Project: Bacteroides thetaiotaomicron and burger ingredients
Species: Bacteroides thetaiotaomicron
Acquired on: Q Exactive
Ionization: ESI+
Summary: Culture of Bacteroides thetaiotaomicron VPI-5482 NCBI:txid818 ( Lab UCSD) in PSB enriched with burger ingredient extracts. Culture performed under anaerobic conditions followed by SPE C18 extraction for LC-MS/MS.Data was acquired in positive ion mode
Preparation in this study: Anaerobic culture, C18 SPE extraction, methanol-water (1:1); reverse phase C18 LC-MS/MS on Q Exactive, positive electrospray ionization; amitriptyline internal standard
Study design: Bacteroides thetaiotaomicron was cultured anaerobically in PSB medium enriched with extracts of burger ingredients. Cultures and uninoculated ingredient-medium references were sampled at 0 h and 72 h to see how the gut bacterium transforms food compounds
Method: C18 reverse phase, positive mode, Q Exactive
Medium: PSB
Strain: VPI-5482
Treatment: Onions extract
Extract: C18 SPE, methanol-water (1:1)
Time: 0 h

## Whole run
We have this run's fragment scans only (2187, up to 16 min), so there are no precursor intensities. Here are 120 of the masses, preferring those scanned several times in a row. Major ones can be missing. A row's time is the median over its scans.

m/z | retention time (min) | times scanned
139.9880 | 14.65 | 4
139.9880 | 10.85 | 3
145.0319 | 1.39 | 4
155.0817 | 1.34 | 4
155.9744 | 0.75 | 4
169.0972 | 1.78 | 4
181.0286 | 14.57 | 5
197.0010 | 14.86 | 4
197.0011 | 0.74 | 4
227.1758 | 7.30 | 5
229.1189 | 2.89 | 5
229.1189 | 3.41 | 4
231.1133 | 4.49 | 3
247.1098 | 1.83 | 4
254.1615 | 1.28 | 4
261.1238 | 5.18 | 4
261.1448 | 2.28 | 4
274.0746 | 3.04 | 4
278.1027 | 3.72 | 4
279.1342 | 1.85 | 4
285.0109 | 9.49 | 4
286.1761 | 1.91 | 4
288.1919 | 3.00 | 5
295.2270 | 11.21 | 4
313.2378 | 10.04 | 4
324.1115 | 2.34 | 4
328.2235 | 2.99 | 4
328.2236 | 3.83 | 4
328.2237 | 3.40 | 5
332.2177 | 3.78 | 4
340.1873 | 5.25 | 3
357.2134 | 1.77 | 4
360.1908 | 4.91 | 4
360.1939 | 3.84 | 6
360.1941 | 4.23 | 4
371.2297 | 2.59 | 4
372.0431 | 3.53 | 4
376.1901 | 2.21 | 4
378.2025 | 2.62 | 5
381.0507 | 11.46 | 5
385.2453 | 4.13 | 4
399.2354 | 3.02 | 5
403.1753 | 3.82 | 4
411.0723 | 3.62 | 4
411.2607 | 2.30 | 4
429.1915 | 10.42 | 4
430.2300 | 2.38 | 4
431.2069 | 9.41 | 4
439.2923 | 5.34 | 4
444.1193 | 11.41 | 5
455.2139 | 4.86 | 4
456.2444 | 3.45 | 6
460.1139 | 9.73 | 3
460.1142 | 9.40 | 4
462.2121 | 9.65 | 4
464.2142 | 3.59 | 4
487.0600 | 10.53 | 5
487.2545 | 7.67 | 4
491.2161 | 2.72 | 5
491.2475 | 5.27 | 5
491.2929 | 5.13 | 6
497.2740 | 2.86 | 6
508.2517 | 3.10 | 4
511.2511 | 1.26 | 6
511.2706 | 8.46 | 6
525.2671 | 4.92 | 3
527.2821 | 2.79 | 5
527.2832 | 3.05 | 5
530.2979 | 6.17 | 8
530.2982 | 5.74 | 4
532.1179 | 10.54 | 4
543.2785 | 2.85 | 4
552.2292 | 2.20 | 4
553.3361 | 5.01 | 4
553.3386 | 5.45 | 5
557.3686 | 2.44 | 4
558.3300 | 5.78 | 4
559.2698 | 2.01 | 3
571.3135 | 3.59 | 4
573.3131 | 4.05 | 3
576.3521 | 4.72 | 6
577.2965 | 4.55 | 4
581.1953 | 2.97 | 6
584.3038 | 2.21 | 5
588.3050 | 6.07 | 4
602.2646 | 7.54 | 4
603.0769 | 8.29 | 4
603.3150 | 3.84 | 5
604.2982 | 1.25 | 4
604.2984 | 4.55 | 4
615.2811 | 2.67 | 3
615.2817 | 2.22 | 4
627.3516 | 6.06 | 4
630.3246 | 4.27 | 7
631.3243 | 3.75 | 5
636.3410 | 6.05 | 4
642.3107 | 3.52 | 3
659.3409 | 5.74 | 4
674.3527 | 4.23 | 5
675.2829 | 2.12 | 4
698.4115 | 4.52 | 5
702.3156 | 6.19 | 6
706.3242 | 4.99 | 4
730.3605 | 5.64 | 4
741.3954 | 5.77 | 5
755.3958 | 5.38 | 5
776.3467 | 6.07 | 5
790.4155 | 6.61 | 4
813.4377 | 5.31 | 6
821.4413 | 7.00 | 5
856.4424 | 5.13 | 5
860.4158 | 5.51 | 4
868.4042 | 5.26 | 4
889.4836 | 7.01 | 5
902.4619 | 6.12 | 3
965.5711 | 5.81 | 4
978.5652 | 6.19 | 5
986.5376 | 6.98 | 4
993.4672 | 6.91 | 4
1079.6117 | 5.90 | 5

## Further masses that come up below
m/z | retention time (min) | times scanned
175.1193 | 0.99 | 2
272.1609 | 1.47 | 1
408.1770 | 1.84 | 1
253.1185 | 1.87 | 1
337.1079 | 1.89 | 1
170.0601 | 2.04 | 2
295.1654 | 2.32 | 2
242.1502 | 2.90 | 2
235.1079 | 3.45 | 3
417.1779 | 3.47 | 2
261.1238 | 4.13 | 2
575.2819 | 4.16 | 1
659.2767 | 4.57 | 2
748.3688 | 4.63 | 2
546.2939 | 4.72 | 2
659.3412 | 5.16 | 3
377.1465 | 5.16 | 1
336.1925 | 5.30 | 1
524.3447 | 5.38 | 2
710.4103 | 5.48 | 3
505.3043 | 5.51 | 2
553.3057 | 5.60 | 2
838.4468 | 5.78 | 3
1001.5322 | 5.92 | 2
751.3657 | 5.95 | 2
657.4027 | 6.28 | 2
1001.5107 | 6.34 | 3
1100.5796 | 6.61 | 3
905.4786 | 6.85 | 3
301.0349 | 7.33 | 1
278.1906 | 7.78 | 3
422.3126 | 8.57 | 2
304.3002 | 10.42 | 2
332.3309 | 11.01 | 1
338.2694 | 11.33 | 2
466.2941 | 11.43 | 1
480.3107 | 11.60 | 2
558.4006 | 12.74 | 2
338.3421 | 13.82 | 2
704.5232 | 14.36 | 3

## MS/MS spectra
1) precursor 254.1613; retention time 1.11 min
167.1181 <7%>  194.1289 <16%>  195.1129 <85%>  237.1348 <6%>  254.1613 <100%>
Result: [M+H]+ of C11H19N5O2; a weak lead is Verpacamide A, NC(N)=NCCCC1NC(=O)C2CCCN2C1=O or something close to it. Class: Carboxylic acids and derivatives.
Peaks:
  167.1181 C9H15N2O+ (loss of C2H5N3O)
  194.1289 C10H16N3O+ (loss of CH4N2O)
  195.1129 C10H15N2O2+ (loss of CH5N3)
  237.1348 C11H17N4O2+ (loss of NH3)
  254.1613 C11H20N5O2+ precursor

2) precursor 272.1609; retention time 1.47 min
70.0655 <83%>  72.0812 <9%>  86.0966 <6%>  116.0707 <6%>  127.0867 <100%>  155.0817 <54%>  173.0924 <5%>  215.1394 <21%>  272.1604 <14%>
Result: [M+H]+ of C12H21N3O4; a weak lead is Gly-Pro-Val, CC(C)C(NC(=O)C1CCCN1C(=O)CN)C(=O)O or something close to it. Class: Polypeptides.
Peaks:
  70.0655 C4H8N+
  72.0812 C4H10N+
  86.0966 C5H12N+
  116.0707 C5H10NO2+
  127.0867 C6H11N2O+
  155.0817 C7H11N2O2+
  173.0924 C7H13N2O3+ (loss of C5H9NO)
  215.1394 C10H19N2O3+ (loss of C2H3NO)
  272.1604 C12H22N3O4+ precursor

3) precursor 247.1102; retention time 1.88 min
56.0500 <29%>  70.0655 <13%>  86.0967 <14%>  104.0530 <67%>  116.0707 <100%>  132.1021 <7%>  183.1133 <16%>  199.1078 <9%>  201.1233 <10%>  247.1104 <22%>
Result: Likely Methionylproline, CSCCC(N)C(=O)N1CCCC1C(=O)O or a close isomer (C10H18N2O3S, [M+H]+). Class: Carboxylic acids and derivatives.
Peaks:
  56.0500 C3H6N+
  70.0655 C4H8N+
  86.0967 C5H12N+
  104.0530 C4H10NS+
  116.0707 C5H10NO2+
  132.1021 C6H14NO2+
  183.1133 C9H15N2O2+ (loss of CH4OS)
  199.1078 C9H15N2O3+ (loss of CH4S)
  201.1233 C9H17N2O3+ (loss of CH2S)
  247.1104 C10H19N2O3S+ precursor

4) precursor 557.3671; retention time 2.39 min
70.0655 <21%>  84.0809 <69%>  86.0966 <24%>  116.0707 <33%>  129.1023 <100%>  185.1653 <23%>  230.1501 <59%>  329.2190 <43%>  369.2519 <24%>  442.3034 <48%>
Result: [M+H]+ of C26H48N6O7; a weak lead is CCC(C)C(NC(=O)C(NC(=O)C(CCCCN)NC(=O)C(N)C(C)O)C(C)C)C(=O)N1CCCC1C(=O)O or something close to it.
Peaks:
  70.0655 C4H8N+
  84.0809 C5H10N+
  86.0966 C5H12N+
  116.0707 C5H10NO2+
  129.1023 C6H13N2O+
  185.1653 C10H21N2O+
  230.1501 C10H20N3O3+
  329.2190 C15H29N4O4+
  369.2519 C20H35NO5+•
  442.3034 C21H40N5O5+
Chance of each structure for C26H48N6O7 [M+H]+:
  CCC(C)C(NC(=O)C(NC(=O)C(CCCCN)NC(=O)C(N)C(C)O)C(C)C)C(=O)N1CCCC1C(=O)O: 0.14
  other: 0.86

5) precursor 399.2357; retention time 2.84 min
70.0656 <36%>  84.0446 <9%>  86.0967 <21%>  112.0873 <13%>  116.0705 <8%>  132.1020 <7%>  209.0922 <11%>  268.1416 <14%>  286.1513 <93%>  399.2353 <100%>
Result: [M+H]+ of C17H30N6O5; a weak lead is Pyroglutamylisoleucylarginine, CCC(C)C(NC(=O)C1CCC(=O)N1)C(=O)NC(CCCN=C(N)N)C(=O)O or something close to it.
Peaks:
  70.0656 C4H8N+
  84.0446 C4H6NO+
  86.0967 C5H12N+
  112.0873 C5H10N3+
  116.0705 C5H10NO2+
  132.1020 C6H14NO2+
  209.0922 C10H13N2O3+
  268.1416 C11H18N5O3+
  286.1513 C11H20N5O4+
  399.2353 C17H31N6O5+ precursor

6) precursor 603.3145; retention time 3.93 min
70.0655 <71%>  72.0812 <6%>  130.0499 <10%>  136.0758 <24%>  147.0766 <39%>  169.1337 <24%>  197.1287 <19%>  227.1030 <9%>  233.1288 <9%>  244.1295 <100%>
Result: Likely CC(C)C(N)C(=O)N1CCCC1C(=O)NC(Cc1ccc(O)cc1)C(=O)N1CCCC1C(=O)NC(CCC(N)=O)C(=O)O or a close isomer (C29H42N6O8, [M+H]+). Class: Polypeptides.
Peaks:
  70.0655 C4H8N+
  72.0812 C4H10N+
  130.0499 C5H8NO3+
  136.0758 C8H10NO+
  147.0766 C5H11N2O3+
  169.1337 C9H17N2O+
  197.1287 C10H17N2O2+
  227.1030 C10H15N2O4+
  233.1288 C13H17N2O2+
  244.1295 C10H18N3O4+

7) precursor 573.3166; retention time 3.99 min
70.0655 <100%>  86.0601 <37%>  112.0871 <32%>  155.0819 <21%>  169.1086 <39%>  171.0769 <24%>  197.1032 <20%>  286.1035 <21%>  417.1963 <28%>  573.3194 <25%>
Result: [M+H]+ of C27H40N8O6; a weak lead is NC(N)=NCCCC(N)C(=O)NCC(=O)N1CCCC1C(=O)NC(Cc1ccccc1)C(=O)N1CCCC1C(=O)O or something close to it.
Peaks:
  70.0655 C4H8N+
  86.0601 C4H8NO+
  112.0871 C5H10N3+
  155.0819 C7H11N2O2+
  169.1086 C7H13N4O+
  171.0769 C7H11N2O3+
  197.1032 C8H13N4O2+
  286.1035 C11H16N3O6+
  573.3194 C27H41N8O6+ precursor
Chance of each structure for C27H40N8O6 [M+H]+:
  NC(N)=NCCCC(N)C(=O)NCC(=O)N1CCCC1C(=O)NC(Cc1ccccc1)C(=O)N1CCCC1C(=O)O: 0.42
  other: 0.58

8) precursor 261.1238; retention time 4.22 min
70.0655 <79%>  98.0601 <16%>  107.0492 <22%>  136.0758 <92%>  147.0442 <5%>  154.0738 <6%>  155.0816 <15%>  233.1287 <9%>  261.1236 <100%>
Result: Putatively cyclo(tyrosyl-prolyl) (C14H16N2O3, [M+H]+): c1cc(O)ccc1CC1N=C(O)C2CCCN2C1=O. Belongs to Carboxylic acids and derivatives.
Peaks:
  70.0655 C4H8N+ pyrrolinium (proline/pyrrolidine immonium)
  98.0601 C5H8NO+
  107.0492 C7H7O+ hydroxybenzyl
  136.0758 C8H10NO+ tyrosine immonium
  147.0442 C9H7O2+
  155.0816 C7H11N2O2+
  233.1287 C13H17N2O2+ (loss of CO)
  261.1236 C14H17N2O3+ precursor

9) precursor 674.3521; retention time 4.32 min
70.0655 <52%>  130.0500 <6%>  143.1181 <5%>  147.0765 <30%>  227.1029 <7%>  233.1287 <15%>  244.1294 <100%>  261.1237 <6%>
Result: [M+H]+ of C32H47N7O9; a weak lead is CC(N)C(=O)NC(C(=O)N1CCCC1C(=O)NC(Cc1ccc(O)cc1)C(=O)N1CCCC1C(=O)NC(CCC(N)=O)C(=O)O)C(C)C or something close to it.
Peaks:
  70.0655 C4H8N+
  130.0500 C5H8NO3+
  143.1181 C7H15N2O+
  147.0765 C5H11N2O3+
  227.1029 C10H15N2O4+
  233.1287 C13H17N2O2+
  244.1294 C10H18N3O4+
  261.1237 C14H17N2O3+
Chance of each structure for C32H47N7O9 [M+H]+:
  CC(N)C(=O)NC(C(=O)N1CCCC1C(=O)NC(Cc1ccc(O)cc1)C(=O)N1CCCC1C(=O)NC(CCC(N)=O)C(=O)O)C(C)C: 0.37
  other: 0.63

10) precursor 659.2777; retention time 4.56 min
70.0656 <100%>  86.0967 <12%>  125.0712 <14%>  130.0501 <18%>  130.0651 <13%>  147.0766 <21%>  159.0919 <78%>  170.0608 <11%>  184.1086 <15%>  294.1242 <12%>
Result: Likely NC(=O)CCC(NC(=O)C(CC(=O)O)NC(=O)C(Cc1c[nH]c2ccccc12)NC(=O)C1CCCN1C(=O)C(N)CC(N)=O)C(=O)O or a close isomer (C29H38N8O10, [M+H]+). Class: Polypeptides.
Peaks:
  70.0656 C4H8N+
  86.0967 C5H12N+
  125.0712 C6H9N2O+
  130.0501 C5H8NO3+
  130.0651 C9H8N+
  147.0766 C5H11N2O3+
  159.0919 C10H11N2+
  170.0608 C11H8NO+
  184.1086 C8H14N3O2+
  294.1242 C17H16N3O2+

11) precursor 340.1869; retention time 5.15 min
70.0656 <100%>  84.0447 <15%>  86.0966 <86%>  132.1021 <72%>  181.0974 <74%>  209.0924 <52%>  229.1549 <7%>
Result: [M+H]+ of C16H25N3O5; a weak lead is CCC(C)C(NC(=O)C1CCC(=O)N1)C(=O)N1CCCC1C(=O)O or something close to it.
Peaks:
  70.0656 C4H8N+
  84.0447 C4H6NO+
  86.0966 C5H12N+
  132.1021 C6H14NO2+
  181.0974 C9H13N2O2+
  209.0924 C10H13N2O3+
  229.1549 C11H21N2O3+
Chance of each structure for C16H25N3O5 [M+H]+:
  CCC(C)C(NC(=O)C1CCC(=O)N1)C(=O)N1CCCC1C(=O)O: 0.06
  CC(C)CC(NC(=O)C1CCCN1C(=O)C1CCC(=O)N1)C(=O)O (in silico): 0.03
  CCC(C)C(NC(=O)C1CCCN1C(=O)C1CCC(=O)N1)C(=O)O (in silico): 0.03
  other: 0.88

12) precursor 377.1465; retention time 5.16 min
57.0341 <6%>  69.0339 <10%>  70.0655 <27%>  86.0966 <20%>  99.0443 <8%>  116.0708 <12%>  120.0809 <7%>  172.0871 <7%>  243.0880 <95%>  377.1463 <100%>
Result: Level 3: C17H20N4O6 | [M+H]+ | Riboflavin or isomer | Cc1cc2nc3c(O)nc(=O)nc-3n(CC(O)C(O)C(O)CO)c2cc1C. Class: Organoheterocyclic compounds / Pteridines and derivatives.
Peaks:
  57.0341 C3H5O+
  69.0339 C4H5O+
  99.0443 C5H7O2+
  172.0871 C10H10N3+
  243.0880 C12H11N4O2+
  377.1463 C17H21N4O6+ precursor

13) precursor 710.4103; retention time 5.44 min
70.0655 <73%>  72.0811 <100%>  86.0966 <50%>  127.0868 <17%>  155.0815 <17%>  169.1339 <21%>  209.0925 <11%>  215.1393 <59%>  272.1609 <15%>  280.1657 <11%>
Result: Likely CC(C)CC(NC(=O)C(NC(=O)C1CCCN1C(=O)C(N)CCC(=O)O)C(C)C)C(=O)NCC(=O)N1CCCC1C(=O)NC(C(=O)O)C(C)C or a close isomer (C33H55N7O10, [M+H]+).
Peaks:
  70.0655 C4H8N+
  72.0811 C4H10N+
  86.0966 C5H12N+
  127.0868 C6H11N2O+
  155.0815 C7H11N2O2+
  169.1339 C9H17N2O+
  209.0925 C10H13N2O3+
  215.1393 C10H19N2O3+
  272.1609 C12H22N3O4+
  280.1657 C14H22N3O3+

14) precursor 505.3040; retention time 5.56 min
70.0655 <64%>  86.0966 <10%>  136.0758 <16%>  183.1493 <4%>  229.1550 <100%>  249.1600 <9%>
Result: [M+H]+ of C26H40N4O6; a weak lead is CCC(C)C(NC(=O)C1CCCN1C(=O)C(NC(=O)C(N)Cc1ccc(O)cc1)C(C)CC)C(=O)O or something close to it.
Peaks:
  70.0655 C4H8N+
  86.0966 C5H12N+
  136.0758 C8H10NO+
  183.1493 C10H19N2O+
  229.1550 C11H21N2O3+
  249.1600 C14H21N2O2+

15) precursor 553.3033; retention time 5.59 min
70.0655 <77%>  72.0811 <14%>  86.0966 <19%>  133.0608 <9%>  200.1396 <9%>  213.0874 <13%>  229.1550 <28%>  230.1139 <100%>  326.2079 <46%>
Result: Likely Cyclo(Tyr-Leu), CC(C)CC1NC(=O)C(Cc2ccc(O)cc2)NC1=O or a close isomer (C15H20N2O3, [2M+H]+). This ion alone may not settle the call.
Peaks:
  70.0655 C4H8N+
  72.0811 C4H10N+
  86.0966 C5H12N+
  133.0608 C4H9N2O3+
  200.1396 C9H18N3O2+
  213.0874 C9H13N2O4+
  229.1550 C11H21N2O3+
  230.1139 C9H16N3O4+
  326.2079 C16H28N3O4+

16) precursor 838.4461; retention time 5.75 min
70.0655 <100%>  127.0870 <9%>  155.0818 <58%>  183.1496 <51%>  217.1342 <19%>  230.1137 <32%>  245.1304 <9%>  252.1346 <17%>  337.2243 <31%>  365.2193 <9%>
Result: [M+H]+ of C41H59N9O10; a weak lead is CCC(C)C(NC(=O)C1CCCN1C(=O)CNC(=O)C1CCCN1C(=O)C(Cc1ccccc1)NC(=O)C1CCCN1)C(=O)N1CCCC1C(=O)NC(CC(N)=O)C(=O)O or something close to it. Class: Peptidomimetics.
Peaks:
  70.0655 C4H8N+
  127.0870 C6H11N2O+
  155.0818 C7H11N2O2+
  183.1496 C10H19N2O+
  217.1342 C13H17N2O+
  230.1137 C9H16N3O4+
  252.1346 C12H18N3O3+
  337.2243 C17H29N4O3+
Chance of each structure for C41H59N9O10 [M+H]+:
  CCC(C)C(NC(=O)C1CCCN1C(=O)CNC(=O)C1CCCN1C(=O)C(Cc1ccccc1)NC(=O)C1CCCN1)C(=O)N1CCCC1C(=O)NC(CC(N)=O)C(=O)O: 0.42
  CC(C)CC(NC(=O)C1CCCN1C(=O)CNC(=O)C1CCCN1C(=O)C(Cc1ccccc1)NC(=O)C1CCCN1)C(=O)N1CCCC1C(=O)NC(CC(N)=O)C(=O)O (in silico): 0.03
  other: 0.55

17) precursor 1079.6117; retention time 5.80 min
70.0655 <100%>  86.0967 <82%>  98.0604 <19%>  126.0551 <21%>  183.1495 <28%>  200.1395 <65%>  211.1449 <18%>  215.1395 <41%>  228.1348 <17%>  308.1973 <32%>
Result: [M+H]+ of C49H82N12O15; a weak lead is CCC(C)C(NC(=O)C(N)CC(N)=O)C(=O)N1CCCC1C(=O)N1CCCC1C(=O)NC(CC(C)C)C(=O)NC(C(=O)NC(CCC(N)=O)C(=O)NC(C(=O)N1CCCC1C(=O)NC(C(=O)O)C(C)C)C(C)O)C(C)O or something close to it.
Peaks:
  70.0655 C4H8N+
  86.0967 C5H12N+
  98.0604 C5H8NO+
  126.0551 C6H8NO2+
  183.1495 C10H19N2O+
  200.1395 C9H18N3O2+
  211.1449 C11H19N2O2+
  215.1395 C10H19N2O3+
  228.1348 C10H18N3O3+
  308.1973 C16H26N3O3+
Chance of each structure for C49H82N12O15 [M+H]+:
  CCC(C)C(NC(=O)C(N)CC(N)=O)C(=O)N1CCCC1C(=O)N1CCCC1C(=O)NC(CC(C)C)C(=O)NC(C(=O)NC(CCC(N)=O)C(=O)NC(C(=O)N1CCCC1C(=O)NC(C(=O)O)C(C)C)C(C)O)C(C)O: 0.25
  other: 0.75

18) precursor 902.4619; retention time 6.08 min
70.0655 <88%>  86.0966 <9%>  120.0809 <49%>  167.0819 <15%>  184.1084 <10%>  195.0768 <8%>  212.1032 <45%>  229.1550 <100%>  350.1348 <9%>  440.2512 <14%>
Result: [M+H]+ of C42H63N9O13; a weak lead is CCC(C)C(NC(=O)C1CCCN1C(=O)C(CC(N)=O)NC(=O)C1CCCN1C(=O)C(NC(=O)C(CC(=O)O)NC(=O)C(CO)NC(=O)C(N)Cc1ccccc1)C(C)CC)C(=O)O or something close to it. Class: Peptidomimetics.
Peaks:
  70.0655 C4H8N+
  86.0966 C5H12N+
  120.0809 C8H10N+
  167.0819 C8H11N2O2+
  184.1084 C8H14N3O2+
  195.0768 C9H11N2O3+
  212.1032 C9H14N3O3+
  229.1550 C11H21N2O3+
  350.1348 C16H20N3O6+
Chance of each structure for C42H63N9O13 [M+H]+:
  CCC(C)C(NC(=O)C1CCCN1C(=O)C(CC(N)=O)NC(=O)C1CCCN1C(=O)C(NC(=O)C(CC(=O)O)NC(=O)C(CO)NC(=O)C(N)Cc1ccccc1)C(C)CC)C(=O)O: 0.28
  CCC(C)C(NC(=O)C(CC(=O)O)NC(=O)C(CO)NC(=O)C(N)Cc1ccccc1)C(=O)N1CCCC1C(=O)NC(CC(N)=O)C(=O)N1CCCC1C(=O)NC(CC(C)C)C(=O)O (in silico): 0.03
  other: 0.69

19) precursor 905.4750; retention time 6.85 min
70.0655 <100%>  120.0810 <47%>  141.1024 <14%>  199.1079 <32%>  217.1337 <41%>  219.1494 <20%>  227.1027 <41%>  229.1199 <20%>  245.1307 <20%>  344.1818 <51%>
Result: Likely CC(NC(=O)C(NC(=O)C(N)Cc1ccccc1)C(C)C)C(=O)N1CCCC1C(=O)NC(Cc1ccccc1)C(=O)N1CCCC1C(=O)NC(CCC(=O)O)C(=O)NC(C(=O)O)C(C)C or a close isomer (C46H64N8O11, [M+H]+). Class: Carboxylic acids and derivatives.
Peaks:
  70.0655 C4H8N+
  120.0810 C8H10N+
  141.1024 C7H13N2O+
  199.1079 C9H15N2O3+
  217.1337 C13H17N2O+
  219.1494 C13H19N2O+
  227.1027 C10H15N2O4+
  229.1199 C11H13N6+
  344.1818 C15H26N3O6+

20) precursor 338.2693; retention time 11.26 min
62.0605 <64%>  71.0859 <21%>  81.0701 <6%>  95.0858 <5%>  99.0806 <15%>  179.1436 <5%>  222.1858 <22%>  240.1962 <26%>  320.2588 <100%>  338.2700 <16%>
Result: Likely the lipid NAE 18:3;O (C20H35NO3, [M+H]+).
Peaks:
  62.0605 C2H8NO+
  71.0859 C5H11+
  81.0701 C6H9+
  95.0858 C7H11+
  99.0806 C6H11O+
  179.1436 C12H19O+
  222.1858 C14H24NO+
  240.1962 C14H26NO2+ (loss of C6H10O)
  320.2588 C20H34NO2+ (loss of H2O)
  338.2700 C20H36NO3+ precursor

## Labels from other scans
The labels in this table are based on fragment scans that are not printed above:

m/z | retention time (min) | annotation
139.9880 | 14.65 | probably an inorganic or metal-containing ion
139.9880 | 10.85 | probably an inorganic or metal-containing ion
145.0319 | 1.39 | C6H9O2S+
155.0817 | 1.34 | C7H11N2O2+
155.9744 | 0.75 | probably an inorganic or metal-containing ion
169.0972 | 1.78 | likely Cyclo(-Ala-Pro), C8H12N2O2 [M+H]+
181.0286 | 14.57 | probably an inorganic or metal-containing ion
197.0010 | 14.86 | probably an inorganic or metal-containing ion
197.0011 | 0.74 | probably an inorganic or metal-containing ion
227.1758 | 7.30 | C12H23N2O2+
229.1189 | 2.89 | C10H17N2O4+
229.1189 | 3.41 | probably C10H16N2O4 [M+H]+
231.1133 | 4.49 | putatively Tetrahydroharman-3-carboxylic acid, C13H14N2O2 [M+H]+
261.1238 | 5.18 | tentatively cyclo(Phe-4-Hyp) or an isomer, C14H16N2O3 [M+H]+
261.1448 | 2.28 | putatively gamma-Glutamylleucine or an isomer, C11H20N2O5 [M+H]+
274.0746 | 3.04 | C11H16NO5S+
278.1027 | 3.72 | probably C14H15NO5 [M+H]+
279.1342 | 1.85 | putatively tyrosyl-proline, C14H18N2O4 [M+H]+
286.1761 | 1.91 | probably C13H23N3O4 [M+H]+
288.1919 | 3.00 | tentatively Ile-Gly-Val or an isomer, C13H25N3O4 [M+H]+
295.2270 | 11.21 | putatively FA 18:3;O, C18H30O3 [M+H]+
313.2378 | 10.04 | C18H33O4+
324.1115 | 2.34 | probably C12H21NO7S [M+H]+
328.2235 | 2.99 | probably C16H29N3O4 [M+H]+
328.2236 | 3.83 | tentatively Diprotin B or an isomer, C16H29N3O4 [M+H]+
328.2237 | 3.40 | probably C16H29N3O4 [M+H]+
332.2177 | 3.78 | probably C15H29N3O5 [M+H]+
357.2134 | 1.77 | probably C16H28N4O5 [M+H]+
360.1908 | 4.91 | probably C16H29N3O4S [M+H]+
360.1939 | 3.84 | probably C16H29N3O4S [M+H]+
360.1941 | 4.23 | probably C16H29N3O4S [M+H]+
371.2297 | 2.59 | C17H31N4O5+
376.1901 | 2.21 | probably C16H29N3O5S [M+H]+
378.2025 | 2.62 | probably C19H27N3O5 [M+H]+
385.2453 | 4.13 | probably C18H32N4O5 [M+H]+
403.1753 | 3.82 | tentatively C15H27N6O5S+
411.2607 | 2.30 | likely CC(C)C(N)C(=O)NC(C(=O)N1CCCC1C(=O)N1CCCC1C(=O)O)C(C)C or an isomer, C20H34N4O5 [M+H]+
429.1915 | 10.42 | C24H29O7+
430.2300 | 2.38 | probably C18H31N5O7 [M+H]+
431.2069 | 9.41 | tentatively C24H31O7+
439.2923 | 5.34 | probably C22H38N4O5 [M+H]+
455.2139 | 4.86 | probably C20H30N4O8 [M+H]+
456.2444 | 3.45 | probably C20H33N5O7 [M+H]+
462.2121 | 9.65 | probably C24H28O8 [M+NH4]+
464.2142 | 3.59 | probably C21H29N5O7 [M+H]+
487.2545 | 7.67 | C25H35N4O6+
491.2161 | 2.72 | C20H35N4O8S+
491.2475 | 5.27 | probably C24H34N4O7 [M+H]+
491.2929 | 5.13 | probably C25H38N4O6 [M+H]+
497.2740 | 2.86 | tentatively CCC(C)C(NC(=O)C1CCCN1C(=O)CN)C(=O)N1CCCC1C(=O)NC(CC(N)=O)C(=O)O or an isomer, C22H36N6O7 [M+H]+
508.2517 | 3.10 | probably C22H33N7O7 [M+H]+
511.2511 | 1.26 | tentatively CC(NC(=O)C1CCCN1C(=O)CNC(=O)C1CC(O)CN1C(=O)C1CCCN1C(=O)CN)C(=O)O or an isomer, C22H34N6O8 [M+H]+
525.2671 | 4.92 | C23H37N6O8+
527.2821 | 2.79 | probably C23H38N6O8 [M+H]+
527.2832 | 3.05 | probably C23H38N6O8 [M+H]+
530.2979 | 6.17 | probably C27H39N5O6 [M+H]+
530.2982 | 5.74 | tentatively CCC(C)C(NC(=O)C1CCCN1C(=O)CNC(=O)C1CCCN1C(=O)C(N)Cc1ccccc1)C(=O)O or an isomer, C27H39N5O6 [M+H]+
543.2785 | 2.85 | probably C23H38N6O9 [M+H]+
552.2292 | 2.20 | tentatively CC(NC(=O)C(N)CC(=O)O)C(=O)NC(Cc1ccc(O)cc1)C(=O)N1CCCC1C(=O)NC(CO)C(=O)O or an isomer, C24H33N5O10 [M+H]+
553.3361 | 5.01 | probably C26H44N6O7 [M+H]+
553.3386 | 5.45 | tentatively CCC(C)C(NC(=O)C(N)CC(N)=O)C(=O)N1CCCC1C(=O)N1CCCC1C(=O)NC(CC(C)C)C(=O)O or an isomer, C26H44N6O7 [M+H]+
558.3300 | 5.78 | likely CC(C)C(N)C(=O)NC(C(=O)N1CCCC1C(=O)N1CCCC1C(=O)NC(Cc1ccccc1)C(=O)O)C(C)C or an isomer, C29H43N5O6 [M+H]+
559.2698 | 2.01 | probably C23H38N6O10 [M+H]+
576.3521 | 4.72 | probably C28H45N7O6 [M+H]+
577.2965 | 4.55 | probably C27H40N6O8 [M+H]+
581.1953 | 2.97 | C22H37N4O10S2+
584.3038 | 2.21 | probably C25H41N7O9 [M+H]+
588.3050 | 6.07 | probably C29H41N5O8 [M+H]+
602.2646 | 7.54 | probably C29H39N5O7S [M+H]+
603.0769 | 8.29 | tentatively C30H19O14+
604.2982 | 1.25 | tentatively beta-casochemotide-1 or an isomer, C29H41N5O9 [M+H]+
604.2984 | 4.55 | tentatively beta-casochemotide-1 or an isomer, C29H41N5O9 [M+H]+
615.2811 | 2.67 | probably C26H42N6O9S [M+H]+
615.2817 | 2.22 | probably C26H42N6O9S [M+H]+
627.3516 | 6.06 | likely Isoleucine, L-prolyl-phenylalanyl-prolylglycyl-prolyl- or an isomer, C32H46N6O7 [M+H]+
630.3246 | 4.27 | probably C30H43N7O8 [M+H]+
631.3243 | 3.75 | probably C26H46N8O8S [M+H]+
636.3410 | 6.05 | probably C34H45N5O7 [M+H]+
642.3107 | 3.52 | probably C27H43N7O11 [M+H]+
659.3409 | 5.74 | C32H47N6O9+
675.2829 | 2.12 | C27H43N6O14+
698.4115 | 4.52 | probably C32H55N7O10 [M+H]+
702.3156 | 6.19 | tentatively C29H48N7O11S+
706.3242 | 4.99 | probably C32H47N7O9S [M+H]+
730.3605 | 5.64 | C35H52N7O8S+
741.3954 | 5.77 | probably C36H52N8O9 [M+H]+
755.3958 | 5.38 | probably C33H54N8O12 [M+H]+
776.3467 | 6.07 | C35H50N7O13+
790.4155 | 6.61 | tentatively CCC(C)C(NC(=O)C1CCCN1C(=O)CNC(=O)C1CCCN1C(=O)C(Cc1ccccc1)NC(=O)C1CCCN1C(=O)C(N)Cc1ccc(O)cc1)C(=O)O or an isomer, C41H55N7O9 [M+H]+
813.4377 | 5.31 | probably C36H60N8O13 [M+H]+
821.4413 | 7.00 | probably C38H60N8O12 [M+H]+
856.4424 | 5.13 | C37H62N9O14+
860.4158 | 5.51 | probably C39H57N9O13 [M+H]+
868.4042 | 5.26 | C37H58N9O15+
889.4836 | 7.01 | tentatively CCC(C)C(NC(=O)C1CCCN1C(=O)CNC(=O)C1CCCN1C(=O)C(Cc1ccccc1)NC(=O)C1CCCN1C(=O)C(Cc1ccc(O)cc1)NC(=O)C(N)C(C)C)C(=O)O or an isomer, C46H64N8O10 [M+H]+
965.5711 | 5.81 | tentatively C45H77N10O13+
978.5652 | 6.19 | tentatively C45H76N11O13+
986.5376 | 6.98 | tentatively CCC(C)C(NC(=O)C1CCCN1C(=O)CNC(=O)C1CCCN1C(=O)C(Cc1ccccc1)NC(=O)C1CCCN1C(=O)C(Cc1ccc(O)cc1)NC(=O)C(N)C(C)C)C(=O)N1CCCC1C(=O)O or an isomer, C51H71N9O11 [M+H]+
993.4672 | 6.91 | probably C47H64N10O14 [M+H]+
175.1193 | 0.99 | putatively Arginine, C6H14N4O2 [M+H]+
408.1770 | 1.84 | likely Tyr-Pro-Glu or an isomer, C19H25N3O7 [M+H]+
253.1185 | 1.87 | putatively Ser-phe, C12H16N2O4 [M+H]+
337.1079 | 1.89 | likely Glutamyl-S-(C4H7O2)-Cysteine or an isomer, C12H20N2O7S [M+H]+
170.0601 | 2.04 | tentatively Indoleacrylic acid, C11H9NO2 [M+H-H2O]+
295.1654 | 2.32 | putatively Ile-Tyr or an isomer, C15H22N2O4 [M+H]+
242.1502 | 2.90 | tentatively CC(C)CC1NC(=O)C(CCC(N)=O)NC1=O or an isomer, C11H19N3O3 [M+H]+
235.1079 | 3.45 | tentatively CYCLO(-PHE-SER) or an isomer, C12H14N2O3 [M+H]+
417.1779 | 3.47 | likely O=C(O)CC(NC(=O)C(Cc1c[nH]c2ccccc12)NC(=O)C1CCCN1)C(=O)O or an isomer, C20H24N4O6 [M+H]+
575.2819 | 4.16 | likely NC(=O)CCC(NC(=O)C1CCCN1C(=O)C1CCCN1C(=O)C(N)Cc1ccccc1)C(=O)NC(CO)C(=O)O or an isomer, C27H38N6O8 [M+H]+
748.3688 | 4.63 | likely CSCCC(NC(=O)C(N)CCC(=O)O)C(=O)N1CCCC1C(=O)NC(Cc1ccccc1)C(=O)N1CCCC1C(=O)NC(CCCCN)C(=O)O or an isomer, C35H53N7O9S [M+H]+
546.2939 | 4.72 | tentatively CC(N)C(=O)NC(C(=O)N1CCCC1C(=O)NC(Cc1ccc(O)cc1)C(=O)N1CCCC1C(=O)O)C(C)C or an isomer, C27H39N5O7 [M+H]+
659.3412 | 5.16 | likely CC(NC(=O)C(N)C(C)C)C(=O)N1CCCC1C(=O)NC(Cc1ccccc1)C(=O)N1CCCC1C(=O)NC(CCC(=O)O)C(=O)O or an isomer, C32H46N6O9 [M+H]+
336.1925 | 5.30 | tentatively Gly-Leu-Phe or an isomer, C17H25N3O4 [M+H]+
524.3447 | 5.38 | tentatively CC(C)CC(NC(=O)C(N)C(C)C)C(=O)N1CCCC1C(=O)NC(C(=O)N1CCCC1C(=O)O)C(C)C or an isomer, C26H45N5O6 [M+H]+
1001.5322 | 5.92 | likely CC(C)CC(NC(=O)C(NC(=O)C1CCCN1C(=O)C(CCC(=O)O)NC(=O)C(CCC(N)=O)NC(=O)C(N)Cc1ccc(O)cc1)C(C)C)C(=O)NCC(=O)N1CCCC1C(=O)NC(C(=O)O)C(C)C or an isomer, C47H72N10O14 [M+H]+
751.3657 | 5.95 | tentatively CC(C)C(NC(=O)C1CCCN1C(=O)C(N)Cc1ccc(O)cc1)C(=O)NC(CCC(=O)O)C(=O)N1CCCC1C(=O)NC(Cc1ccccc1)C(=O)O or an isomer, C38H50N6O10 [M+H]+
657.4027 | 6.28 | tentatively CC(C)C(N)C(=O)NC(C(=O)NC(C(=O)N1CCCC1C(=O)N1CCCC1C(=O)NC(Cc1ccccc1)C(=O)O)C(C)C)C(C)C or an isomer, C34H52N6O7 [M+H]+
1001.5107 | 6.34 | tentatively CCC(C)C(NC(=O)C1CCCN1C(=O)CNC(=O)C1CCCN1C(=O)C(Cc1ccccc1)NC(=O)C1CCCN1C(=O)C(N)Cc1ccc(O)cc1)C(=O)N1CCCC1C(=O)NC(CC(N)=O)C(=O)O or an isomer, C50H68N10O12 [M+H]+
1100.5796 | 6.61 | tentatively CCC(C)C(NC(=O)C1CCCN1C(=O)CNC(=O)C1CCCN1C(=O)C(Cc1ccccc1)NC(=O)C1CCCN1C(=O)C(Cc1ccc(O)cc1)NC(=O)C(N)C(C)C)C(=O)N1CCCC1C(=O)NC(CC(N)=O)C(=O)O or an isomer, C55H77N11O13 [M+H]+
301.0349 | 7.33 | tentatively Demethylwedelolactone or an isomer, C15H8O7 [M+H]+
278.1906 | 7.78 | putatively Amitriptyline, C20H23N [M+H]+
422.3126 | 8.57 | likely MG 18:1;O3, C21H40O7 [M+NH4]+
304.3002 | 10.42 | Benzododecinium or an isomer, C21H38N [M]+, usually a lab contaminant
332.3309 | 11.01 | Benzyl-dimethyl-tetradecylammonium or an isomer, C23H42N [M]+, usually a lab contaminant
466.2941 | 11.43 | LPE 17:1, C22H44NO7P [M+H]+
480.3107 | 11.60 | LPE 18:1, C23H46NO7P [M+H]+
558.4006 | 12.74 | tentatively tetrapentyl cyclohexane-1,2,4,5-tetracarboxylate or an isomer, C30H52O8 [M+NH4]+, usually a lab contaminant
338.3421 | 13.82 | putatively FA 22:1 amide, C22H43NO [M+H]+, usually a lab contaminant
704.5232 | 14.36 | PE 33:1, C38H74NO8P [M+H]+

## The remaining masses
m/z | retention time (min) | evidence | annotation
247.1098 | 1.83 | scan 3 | likely Methionylproline or an isomer, C10H18N2O3S [M+H]+
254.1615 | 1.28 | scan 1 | tentatively Verpacamide A or an isomer, C11H19N5O2 [M+H]+
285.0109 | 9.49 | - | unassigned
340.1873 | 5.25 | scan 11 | tentatively CCC(C)C(NC(=O)C1CCC(=O)N1)C(=O)N1CCCC1C(=O)O or an isomer, C16H25N3O5 [M+H]+
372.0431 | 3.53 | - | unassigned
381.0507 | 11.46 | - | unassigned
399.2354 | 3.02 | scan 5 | tentatively Pyroglutamylisoleucylarginine or an isomer, C17H30N6O5 [M+H]+
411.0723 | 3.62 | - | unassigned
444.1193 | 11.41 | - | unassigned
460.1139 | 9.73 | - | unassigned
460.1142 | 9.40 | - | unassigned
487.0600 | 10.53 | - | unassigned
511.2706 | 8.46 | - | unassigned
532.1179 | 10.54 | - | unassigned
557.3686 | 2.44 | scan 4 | tentatively CCC(C)C(NC(=O)C(NC(=O)C(CCCCN)NC(=O)C(N)C(C)O)C(C)C)C(=O)N1CCCC1C(=O)O or an isomer, C26H48N6O7 [M+H]+
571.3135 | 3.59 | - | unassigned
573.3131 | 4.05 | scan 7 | tentatively NC(N)=NCCCC(N)C(=O)NCC(=O)N1CCCC1C(=O)NC(Cc1ccccc1)C(=O)N1CCCC1C(=O)O or an isomer, C27H40N8O6 [M+H]+
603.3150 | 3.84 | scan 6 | likely CC(C)C(N)C(=O)N1CCCC1C(=O)NC(Cc1ccc(O)cc1)C(=O)N1CCCC1C(=O)NC(CCC(N)=O)C(=O)O or an isomer, C29H42N6O8 [M+H]+
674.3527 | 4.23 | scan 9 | tentatively CC(N)C(=O)NC(C(=O)N1CCCC1C(=O)NC(Cc1ccc(O)cc1)C(=O)N1CCCC1C(=O)NC(CCC(N)=O)C(=O)O)C(C)C or an isomer, C32H47N7O9 [M+H]+
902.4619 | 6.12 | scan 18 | tentatively CCC(C)C(NC(=O)C1CCCN1C(=O)C(CC(N)=O)NC(=O)C1CCCN1C(=O)C(NC(=O)C(CC(=O)O)NC(=O)C(CO)NC(=O)C(N)Cc1ccccc1)C(C)CC)C(=O)O or an isomer, C42H63N9O13 [M+H]+
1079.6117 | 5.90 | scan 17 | tentatively CCC(C)C(NC(=O)C(N)CC(N)=O)C(=O)N1CCCC1C(=O)N1CCCC1C(=O)NC(CC(C)C)C(=O)NC(C(=O)NC(CCC(N)=O)C(=O)NC(C(=O)N1CCCC1C(=O)NC(C(=O)O)C(C)C)C(C)O)C(C)O or an isomer, C49H82N12O15 [M+H]+
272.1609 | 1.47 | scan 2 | tentatively Gly-Pro-Val or an isomer, C12H21N3O4 [M+H]+
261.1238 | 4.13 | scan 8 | putatively cyclo(tyrosyl-prolyl), C14H16N2O3 [M+H]+
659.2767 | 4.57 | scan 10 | likely NC(=O)CCC(NC(=O)C(CC(=O)O)NC(=O)C(Cc1c[nH]c2ccccc12)NC(=O)C1CCCN1C(=O)C(N)CC(N)=O)C(=O)O or an isomer, C29H38N8O10 [M+H]+
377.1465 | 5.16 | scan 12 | tentatively Riboflavin or an isomer, C17H20N4O6 [M+H]+
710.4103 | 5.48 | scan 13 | likely CC(C)CC(NC(=O)C(NC(=O)C1CCCN1C(=O)C(N)CCC(=O)O)C(C)C)C(=O)NCC(=O)N1CCCC1C(=O)NC(C(=O)O)C(C)C or an isomer, C33H55N7O10 [M+H]+
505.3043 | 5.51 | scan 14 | tentatively CCC(C)C(NC(=O)C1CCCN1C(=O)C(NC(=O)C(N)Cc1ccc(O)cc1)C(C)CC)C(=O)O or an isomer, C26H40N4O6 [M+H]+
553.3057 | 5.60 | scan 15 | likely Cyclo(Tyr-Leu) or an isomer, C15H20N2O3 [2M+H]+
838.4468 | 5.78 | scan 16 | tentatively CCC(C)C(NC(=O)C1CCCN1C(=O)CNC(=O)C1CCCN1C(=O)C(Cc1ccccc1)NC(=O)C1CCCN1)C(=O)N1CCCC1C(=O)NC(CC(N)=O)C(=O)O or an isomer, C41H59N9O10 [M+H]+
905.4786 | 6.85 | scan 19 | likely CC(NC(=O)C(NC(=O)C(N)Cc1ccccc1)C(C)C)C(=O)N1CCCC1C(=O)NC(Cc1ccccc1)C(=O)N1CCCC1C(=O)NC(CCC(=O)O)C(=O)NC(C(=O)O)C(C)C or an isomer, C46H64N8O11 [M+H]+
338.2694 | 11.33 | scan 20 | likely NAE 18:3;O, C20H35NO3 [M+H]+

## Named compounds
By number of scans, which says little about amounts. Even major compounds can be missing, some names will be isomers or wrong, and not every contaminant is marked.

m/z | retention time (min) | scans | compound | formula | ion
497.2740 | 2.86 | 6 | tentatively CCC(C)C(NC(=O)C1CCCN1C(=O)CN)C(=O)N1CCCC1C(=O)NC(CC(N)=O)C(=O)O or an isomer | C22H36N6O7 | [M+H]+
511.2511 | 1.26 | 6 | tentatively CC(NC(=O)C1CCCN1C(=O)CNC(=O)C1CC(O)CN1C(=O)C1CCCN1C(=O)CN)C(=O)O or an isomer | C22H34N6O8 | [M+H]+
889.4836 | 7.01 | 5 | tentatively CCC(C)C(NC(=O)C1CCCN1C(=O)CNC(=O)C1CCCN1C(=O)C(Cc1ccccc1)NC(=O)C1CCCN1C(=O)C(Cc1ccc(O)cc1)NC(=O)C(N)C(C)C)C(=O)O or an isomer | C46H64N8O10 | [M+H]+
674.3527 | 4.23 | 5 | tentatively CC(N)C(=O)NC(C(=O)N1CCCC1C(=O)NC(Cc1ccc(O)cc1)C(=O)N1CCCC1C(=O)NC(CCC(N)=O)C(=O)O)C(C)C or an isomer | C32H47N7O9 | [M+H]+
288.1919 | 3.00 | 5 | tentatively Ile-Gly-Val or an isomer | C13H25N3O4 | [M+H]+
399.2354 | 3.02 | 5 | tentatively Pyroglutamylisoleucylarginine or an isomer | C17H30N6O5 | [M+H]+
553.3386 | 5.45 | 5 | tentatively CCC(C)C(NC(=O)C(N)CC(N)=O)C(=O)N1CCCC1C(=O)N1CCCC1C(=O)NC(CC(C)C)C(=O)O or an isomer | C26H44N6O7 | [M+H]+
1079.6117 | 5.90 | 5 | tentatively CCC(C)C(NC(=O)C(N)CC(N)=O)C(=O)N1CCCC1C(=O)N1CCCC1C(=O)NC(CC(C)C)C(=O)NC(C(=O)NC(CCC(N)=O)C(=O)NC(C(=O)N1CCCC1C(=O)NC(C(=O)O)C(C)C)C(C)O)C(C)O or an isomer | C49H82N12O15 | [M+H]+
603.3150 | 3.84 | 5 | likely CC(C)C(N)C(=O)N1CCCC1C(=O)NC(Cc1ccc(O)cc1)C(=O)N1CCCC1C(=O)NC(CCC(N)=O)C(=O)O or an isomer | C29H42N6O8 | [M+H]+
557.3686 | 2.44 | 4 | tentatively CCC(C)C(NC(=O)C(NC(=O)C(CCCCN)NC(=O)C(N)C(C)O)C(C)C)C(=O)N1CCCC1C(=O)O or an isomer | C26H48N6O7 | [M+H]+
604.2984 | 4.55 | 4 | tentatively beta-casochemotide-1 or an isomer | C29H41N5O9 | [M+H]+
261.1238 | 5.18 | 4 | tentatively cyclo(Phe-4-Hyp) or an isomer | C14H16N2O3 | [M+H]+
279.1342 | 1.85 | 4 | putatively tyrosyl-proline | C14H18N2O4 | [M+H]+
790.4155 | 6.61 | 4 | tentatively CCC(C)C(NC(=O)C1CCCN1C(=O)CNC(=O)C1CCCN1C(=O)C(Cc1ccccc1)NC(=O)C1CCCN1C(=O)C(N)Cc1ccc(O)cc1)C(=O)O or an isomer | C41H55N7O9 | [M+H]+
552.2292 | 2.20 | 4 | tentatively CC(NC(=O)C(N)CC(=O)O)C(=O)NC(Cc1ccc(O)cc1)C(=O)N1CCCC1C(=O)NC(CO)C(=O)O or an isomer | C24H33N5O10 | [M+H]+
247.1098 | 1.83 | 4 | likely Methionylproline or an isomer | C10H18N2O3S | [M+H]+
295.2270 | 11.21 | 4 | putatively FA 18:3;O | C18H30O3 | [M+H]+
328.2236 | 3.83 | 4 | tentatively Diprotin B or an isomer | C16H29N3O4 | [M+H]+
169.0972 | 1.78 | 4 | likely Cyclo(-Ala-Pro) | C8H12N2O2 | [M+H]+
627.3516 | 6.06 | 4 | likely Isoleucine, L-prolyl-phenylalanyl-prolylglycyl-prolyl- or an isomer | C32H46N6O7 | [M+H]+
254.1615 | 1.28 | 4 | tentatively Verpacamide A or an isomer | C11H19N5O2 | [M+H]+
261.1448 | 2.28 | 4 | putatively gamma-Glutamylleucine or an isomer | C11H20N2O5 | [M+H]+
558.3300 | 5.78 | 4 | likely CC(C)C(N)C(=O)NC(C(=O)N1CCCC1C(=O)N1CCCC1C(=O)NC(Cc1ccccc1)C(=O)O)C(C)C or an isomer | C29H43N5O6 | [M+H]+
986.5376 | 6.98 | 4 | tentatively CCC(C)C(NC(=O)C1CCCN1C(=O)CNC(=O)C1CCCN1C(=O)C(Cc1ccccc1)NC(=O)C1CCCN1C(=O)C(Cc1ccc(O)cc1)NC(=O)C(N)C(C)C)C(=O)N1CCCC1C(=O)O or an isomer | C51H71N9O11 | [M+H]+
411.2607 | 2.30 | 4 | likely CC(C)C(N)C(=O)NC(C(=O)N1CCCC1C(=O)N1CCCC1C(=O)O)C(C)C or an isomer | C20H34N4O5 | [M+H]+
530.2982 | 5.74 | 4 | tentatively CCC(C)C(NC(=O)C1CCCN1C(=O)CNC(=O)C1CCCN1C(=O)C(N)Cc1ccccc1)C(=O)O or an isomer | C27H39N5O6 | [M+H]+
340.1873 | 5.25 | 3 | tentatively CCC(C)C(NC(=O)C1CCC(=O)N1)C(=O)N1CCCC1C(=O)O or an isomer | C16H25N3O5 | [M+H]+
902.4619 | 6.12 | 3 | tentatively CCC(C)C(NC(=O)C1CCCN1C(=O)C(CC(N)=O)NC(=O)C1CCCN1C(=O)C(NC(=O)C(CC(=O)O)NC(=O)C(CO)NC(=O)C(N)Cc1ccccc1)C(C)CC)C(=O)O or an isomer | C42H63N9O13 | [M+H]+
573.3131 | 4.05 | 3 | tentatively NC(N)=NCCCC(N)C(=O)NCC(=O)N1CCCC1C(=O)NC(Cc1ccccc1)C(=O)N1CCCC1C(=O)O or an isomer | C27H40N8O6 | [M+H]+
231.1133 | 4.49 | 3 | putatively Tetrahydroharman-3-carboxylic acid | C13H14N2O2 | [M+H]+
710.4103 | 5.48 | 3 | likely CC(C)CC(NC(=O)C(NC(=O)C1CCCN1C(=O)C(N)CCC(=O)O)C(C)C)C(=O)NCC(=O)N1CCCC1C(=O)NC(C(=O)O)C(C)C or an isomer | C33H55N7O10 | [M+H]+
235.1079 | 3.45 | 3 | tentatively CYCLO(-PHE-SER) or an isomer | C12H14N2O3 | [M+H]+
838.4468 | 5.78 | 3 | tentatively CCC(C)C(NC(=O)C1CCCN1C(=O)CNC(=O)C1CCCN1C(=O)C(Cc1ccccc1)NC(=O)C1CCCN1)C(=O)N1CCCC1C(=O)NC(CC(N)=O)C(=O)O or an isomer | C41H59N9O10 | [M+H]+
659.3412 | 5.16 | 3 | likely CC(NC(=O)C(N)C(C)C)C(=O)N1CCCC1C(=O)NC(Cc1ccccc1)C(=O)N1CCCC1C(=O)NC(CCC(=O)O)C(=O)O or an isomer | C32H46N6O9 | [M+H]+
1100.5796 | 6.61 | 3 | tentatively CCC(C)C(NC(=O)C1CCCN1C(=O)CNC(=O)C1CCCN1C(=O)C(Cc1ccccc1)NC(=O)C1CCCN1C(=O)C(Cc1ccc(O)cc1)NC(=O)C(N)C(C)C)C(=O)N1CCCC1C(=O)NC(CC(N)=O)C(=O)O or an isomer | C55H77N11O13 | [M+H]+
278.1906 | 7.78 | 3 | putatively Amitriptyline | C20H23N | [M+H]+
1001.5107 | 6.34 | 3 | tentatively CCC(C)C(NC(=O)C1CCCN1C(=O)CNC(=O)C1CCCN1C(=O)C(Cc1ccccc1)NC(=O)C1CCCN1C(=O)C(N)Cc1ccc(O)cc1)C(=O)N1CCCC1C(=O)NC(CC(N)=O)C(=O)O or an isomer | C50H68N10O12 | [M+H]+
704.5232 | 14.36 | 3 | PE 33:1 | C38H74NO8P | [M+H]+
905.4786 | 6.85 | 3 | likely CC(NC(=O)C(NC(=O)C(N)Cc1ccccc1)C(C)C)C(=O)N1CCCC1C(=O)NC(Cc1ccccc1)C(=O)N1CCCC1C(=O)NC(CCC(=O)O)C(=O)NC(C(=O)O)C(C)C or an isomer | C46H64N8O11 | [M+H]+
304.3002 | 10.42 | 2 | Benzododecinium or an isomer, usually a lab contaminant | C21H38N | [M]+
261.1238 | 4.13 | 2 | putatively cyclo(tyrosyl-prolyl) | C14H16N2O3 | [M+H]+
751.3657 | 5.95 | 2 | tentatively CC(C)C(NC(=O)C1CCCN1C(=O)C(N)Cc1ccc(O)cc1)C(=O)NC(CCC(=O)O)C(=O)N1CCCC1C(=O)NC(Cc1ccccc1)C(=O)O or an isomer | C38H50N6O10 | [M+H]+
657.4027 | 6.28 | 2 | tentatively CC(C)C(N)C(=O)NC(C(=O)NC(C(=O)N1CCCC1C(=O)N1CCCC1C(=O)NC(Cc1ccccc1)C(=O)O)C(C)C)C(C)C or an isomer | C34H52N6O7 | [M+H]+
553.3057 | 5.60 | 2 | likely Cyclo(Tyr-Leu) or an isomer | C15H20N2O3 | [2M+H]+
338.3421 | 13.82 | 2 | putatively FA 22:1 amide, usually a lab contaminant | C22H43NO | [M+H]+
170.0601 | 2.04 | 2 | tentatively Indoleacrylic acid | C11H9NO2 | [M+H-H2O]+
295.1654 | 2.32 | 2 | putatively Ile-Tyr or an isomer | C15H22N2O4 | [M+H]+
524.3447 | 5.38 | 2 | tentatively CC(C)CC(NC(=O)C(N)C(C)C)C(=O)N1CCCC1C(=O)NC(C(=O)N1CCCC1C(=O)O)C(C)C or an isomer | C26H45N5O6 | [M+H]+
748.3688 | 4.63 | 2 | likely CSCCC(NC(=O)C(N)CCC(=O)O)C(=O)N1CCCC1C(=O)NC(Cc1ccccc1)C(=O)N1CCCC1C(=O)NC(CCCCN)C(=O)O or an isomer | C35H53N7O9S | [M+H]+
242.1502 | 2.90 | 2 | tentatively CC(C)CC1NC(=O)C(CCC(N)=O)NC1=O or an isomer | C11H19N3O3 | [M+H]+
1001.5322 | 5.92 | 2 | likely CC(C)CC(NC(=O)C(NC(=O)C1CCCN1C(=O)C(CCC(=O)O)NC(=O)C(CCC(N)=O)NC(=O)C(N)Cc1ccc(O)cc1)C(C)C)C(=O)NCC(=O)N1CCCC1C(=O)NC(C(=O)O)C(C)C or an isomer | C47H72N10O14 | [M+H]+
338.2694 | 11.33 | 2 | likely NAE 18:3;O | C20H35NO3 | [M+H]+
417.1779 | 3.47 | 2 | likely O=C(O)CC(NC(=O)C(Cc1c[nH]c2ccccc12)NC(=O)C1CCCN1)C(=O)O or an isomer | C20H24N4O6 | [M+H]+
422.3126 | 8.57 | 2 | likely MG 18:1;O3 | C21H40O7 | [M+NH4]+
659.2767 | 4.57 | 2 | likely NC(=O)CCC(NC(=O)C(CC(=O)O)NC(=O)C(Cc1c[nH]c2ccccc12)NC(=O)C1CCCN1C(=O)C(N)CC(N)=O)C(=O)O or an isomer | C29H38N8O10 | [M+H]+
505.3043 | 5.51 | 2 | tentatively CCC(C)C(NC(=O)C1CCCN1C(=O)C(NC(=O)C(N)Cc1ccc(O)cc1)C(C)CC)C(=O)O or an isomer | C26H40N4O6 | [M+H]+
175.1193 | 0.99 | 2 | putatively Arginine | C6H14N4O2 | [M+H]+
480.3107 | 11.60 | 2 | LPE 18:1 | C23H46NO7P | [M+H]+
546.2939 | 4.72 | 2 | tentatively CC(N)C(=O)NC(C(=O)N1CCCC1C(=O)NC(Cc1ccc(O)cc1)C(=O)N1CCCC1C(=O)O)C(C)C or an isomer | C27H39N5O7 | [M+H]+
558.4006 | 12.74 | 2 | tentatively tetrapentyl cyclohexane-1,2,4,5-tetracarboxylate or an isomer, usually a lab contaminant | C30H52O8 | [M+NH4]+
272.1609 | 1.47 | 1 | tentatively Gly-Pro-Val or an isomer | C12H21N3O4 | [M+H]+
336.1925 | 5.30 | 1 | tentatively Gly-Leu-Phe or an isomer | C17H25N3O4 | [M+H]+
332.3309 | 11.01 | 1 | Benzyl-dimethyl-tetradecylammonium or an isomer, usually a lab contaminant | C23H42N | [M]+
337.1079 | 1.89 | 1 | likely Glutamyl-S-(C4H7O2)-Cysteine or an isomer | C12H20N2O7S | [M+H]+
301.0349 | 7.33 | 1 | tentatively Demethylwedelolactone or an isomer | C15H8O7 | [M+H]+
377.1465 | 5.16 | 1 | tentatively Riboflavin or an isomer | C17H20N4O6 | [M+H]+
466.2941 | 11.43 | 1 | LPE 17:1 | C22H44NO7P | [M+H]+
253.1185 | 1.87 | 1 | putatively Ser-phe | C12H16N2O4 | [M+H]+
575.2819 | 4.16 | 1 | likely NC(=O)CCC(NC(=O)C1CCCN1C(=O)C1CCCN1C(=O)C(N)Cc1ccccc1)C(=O)NC(CO)C(=O)O or an isomer | C27H38N6O8 | [M+H]+
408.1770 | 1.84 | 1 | likely Tyr-Pro-Glu or an isomer | C19H25N3O7 | [M+H]+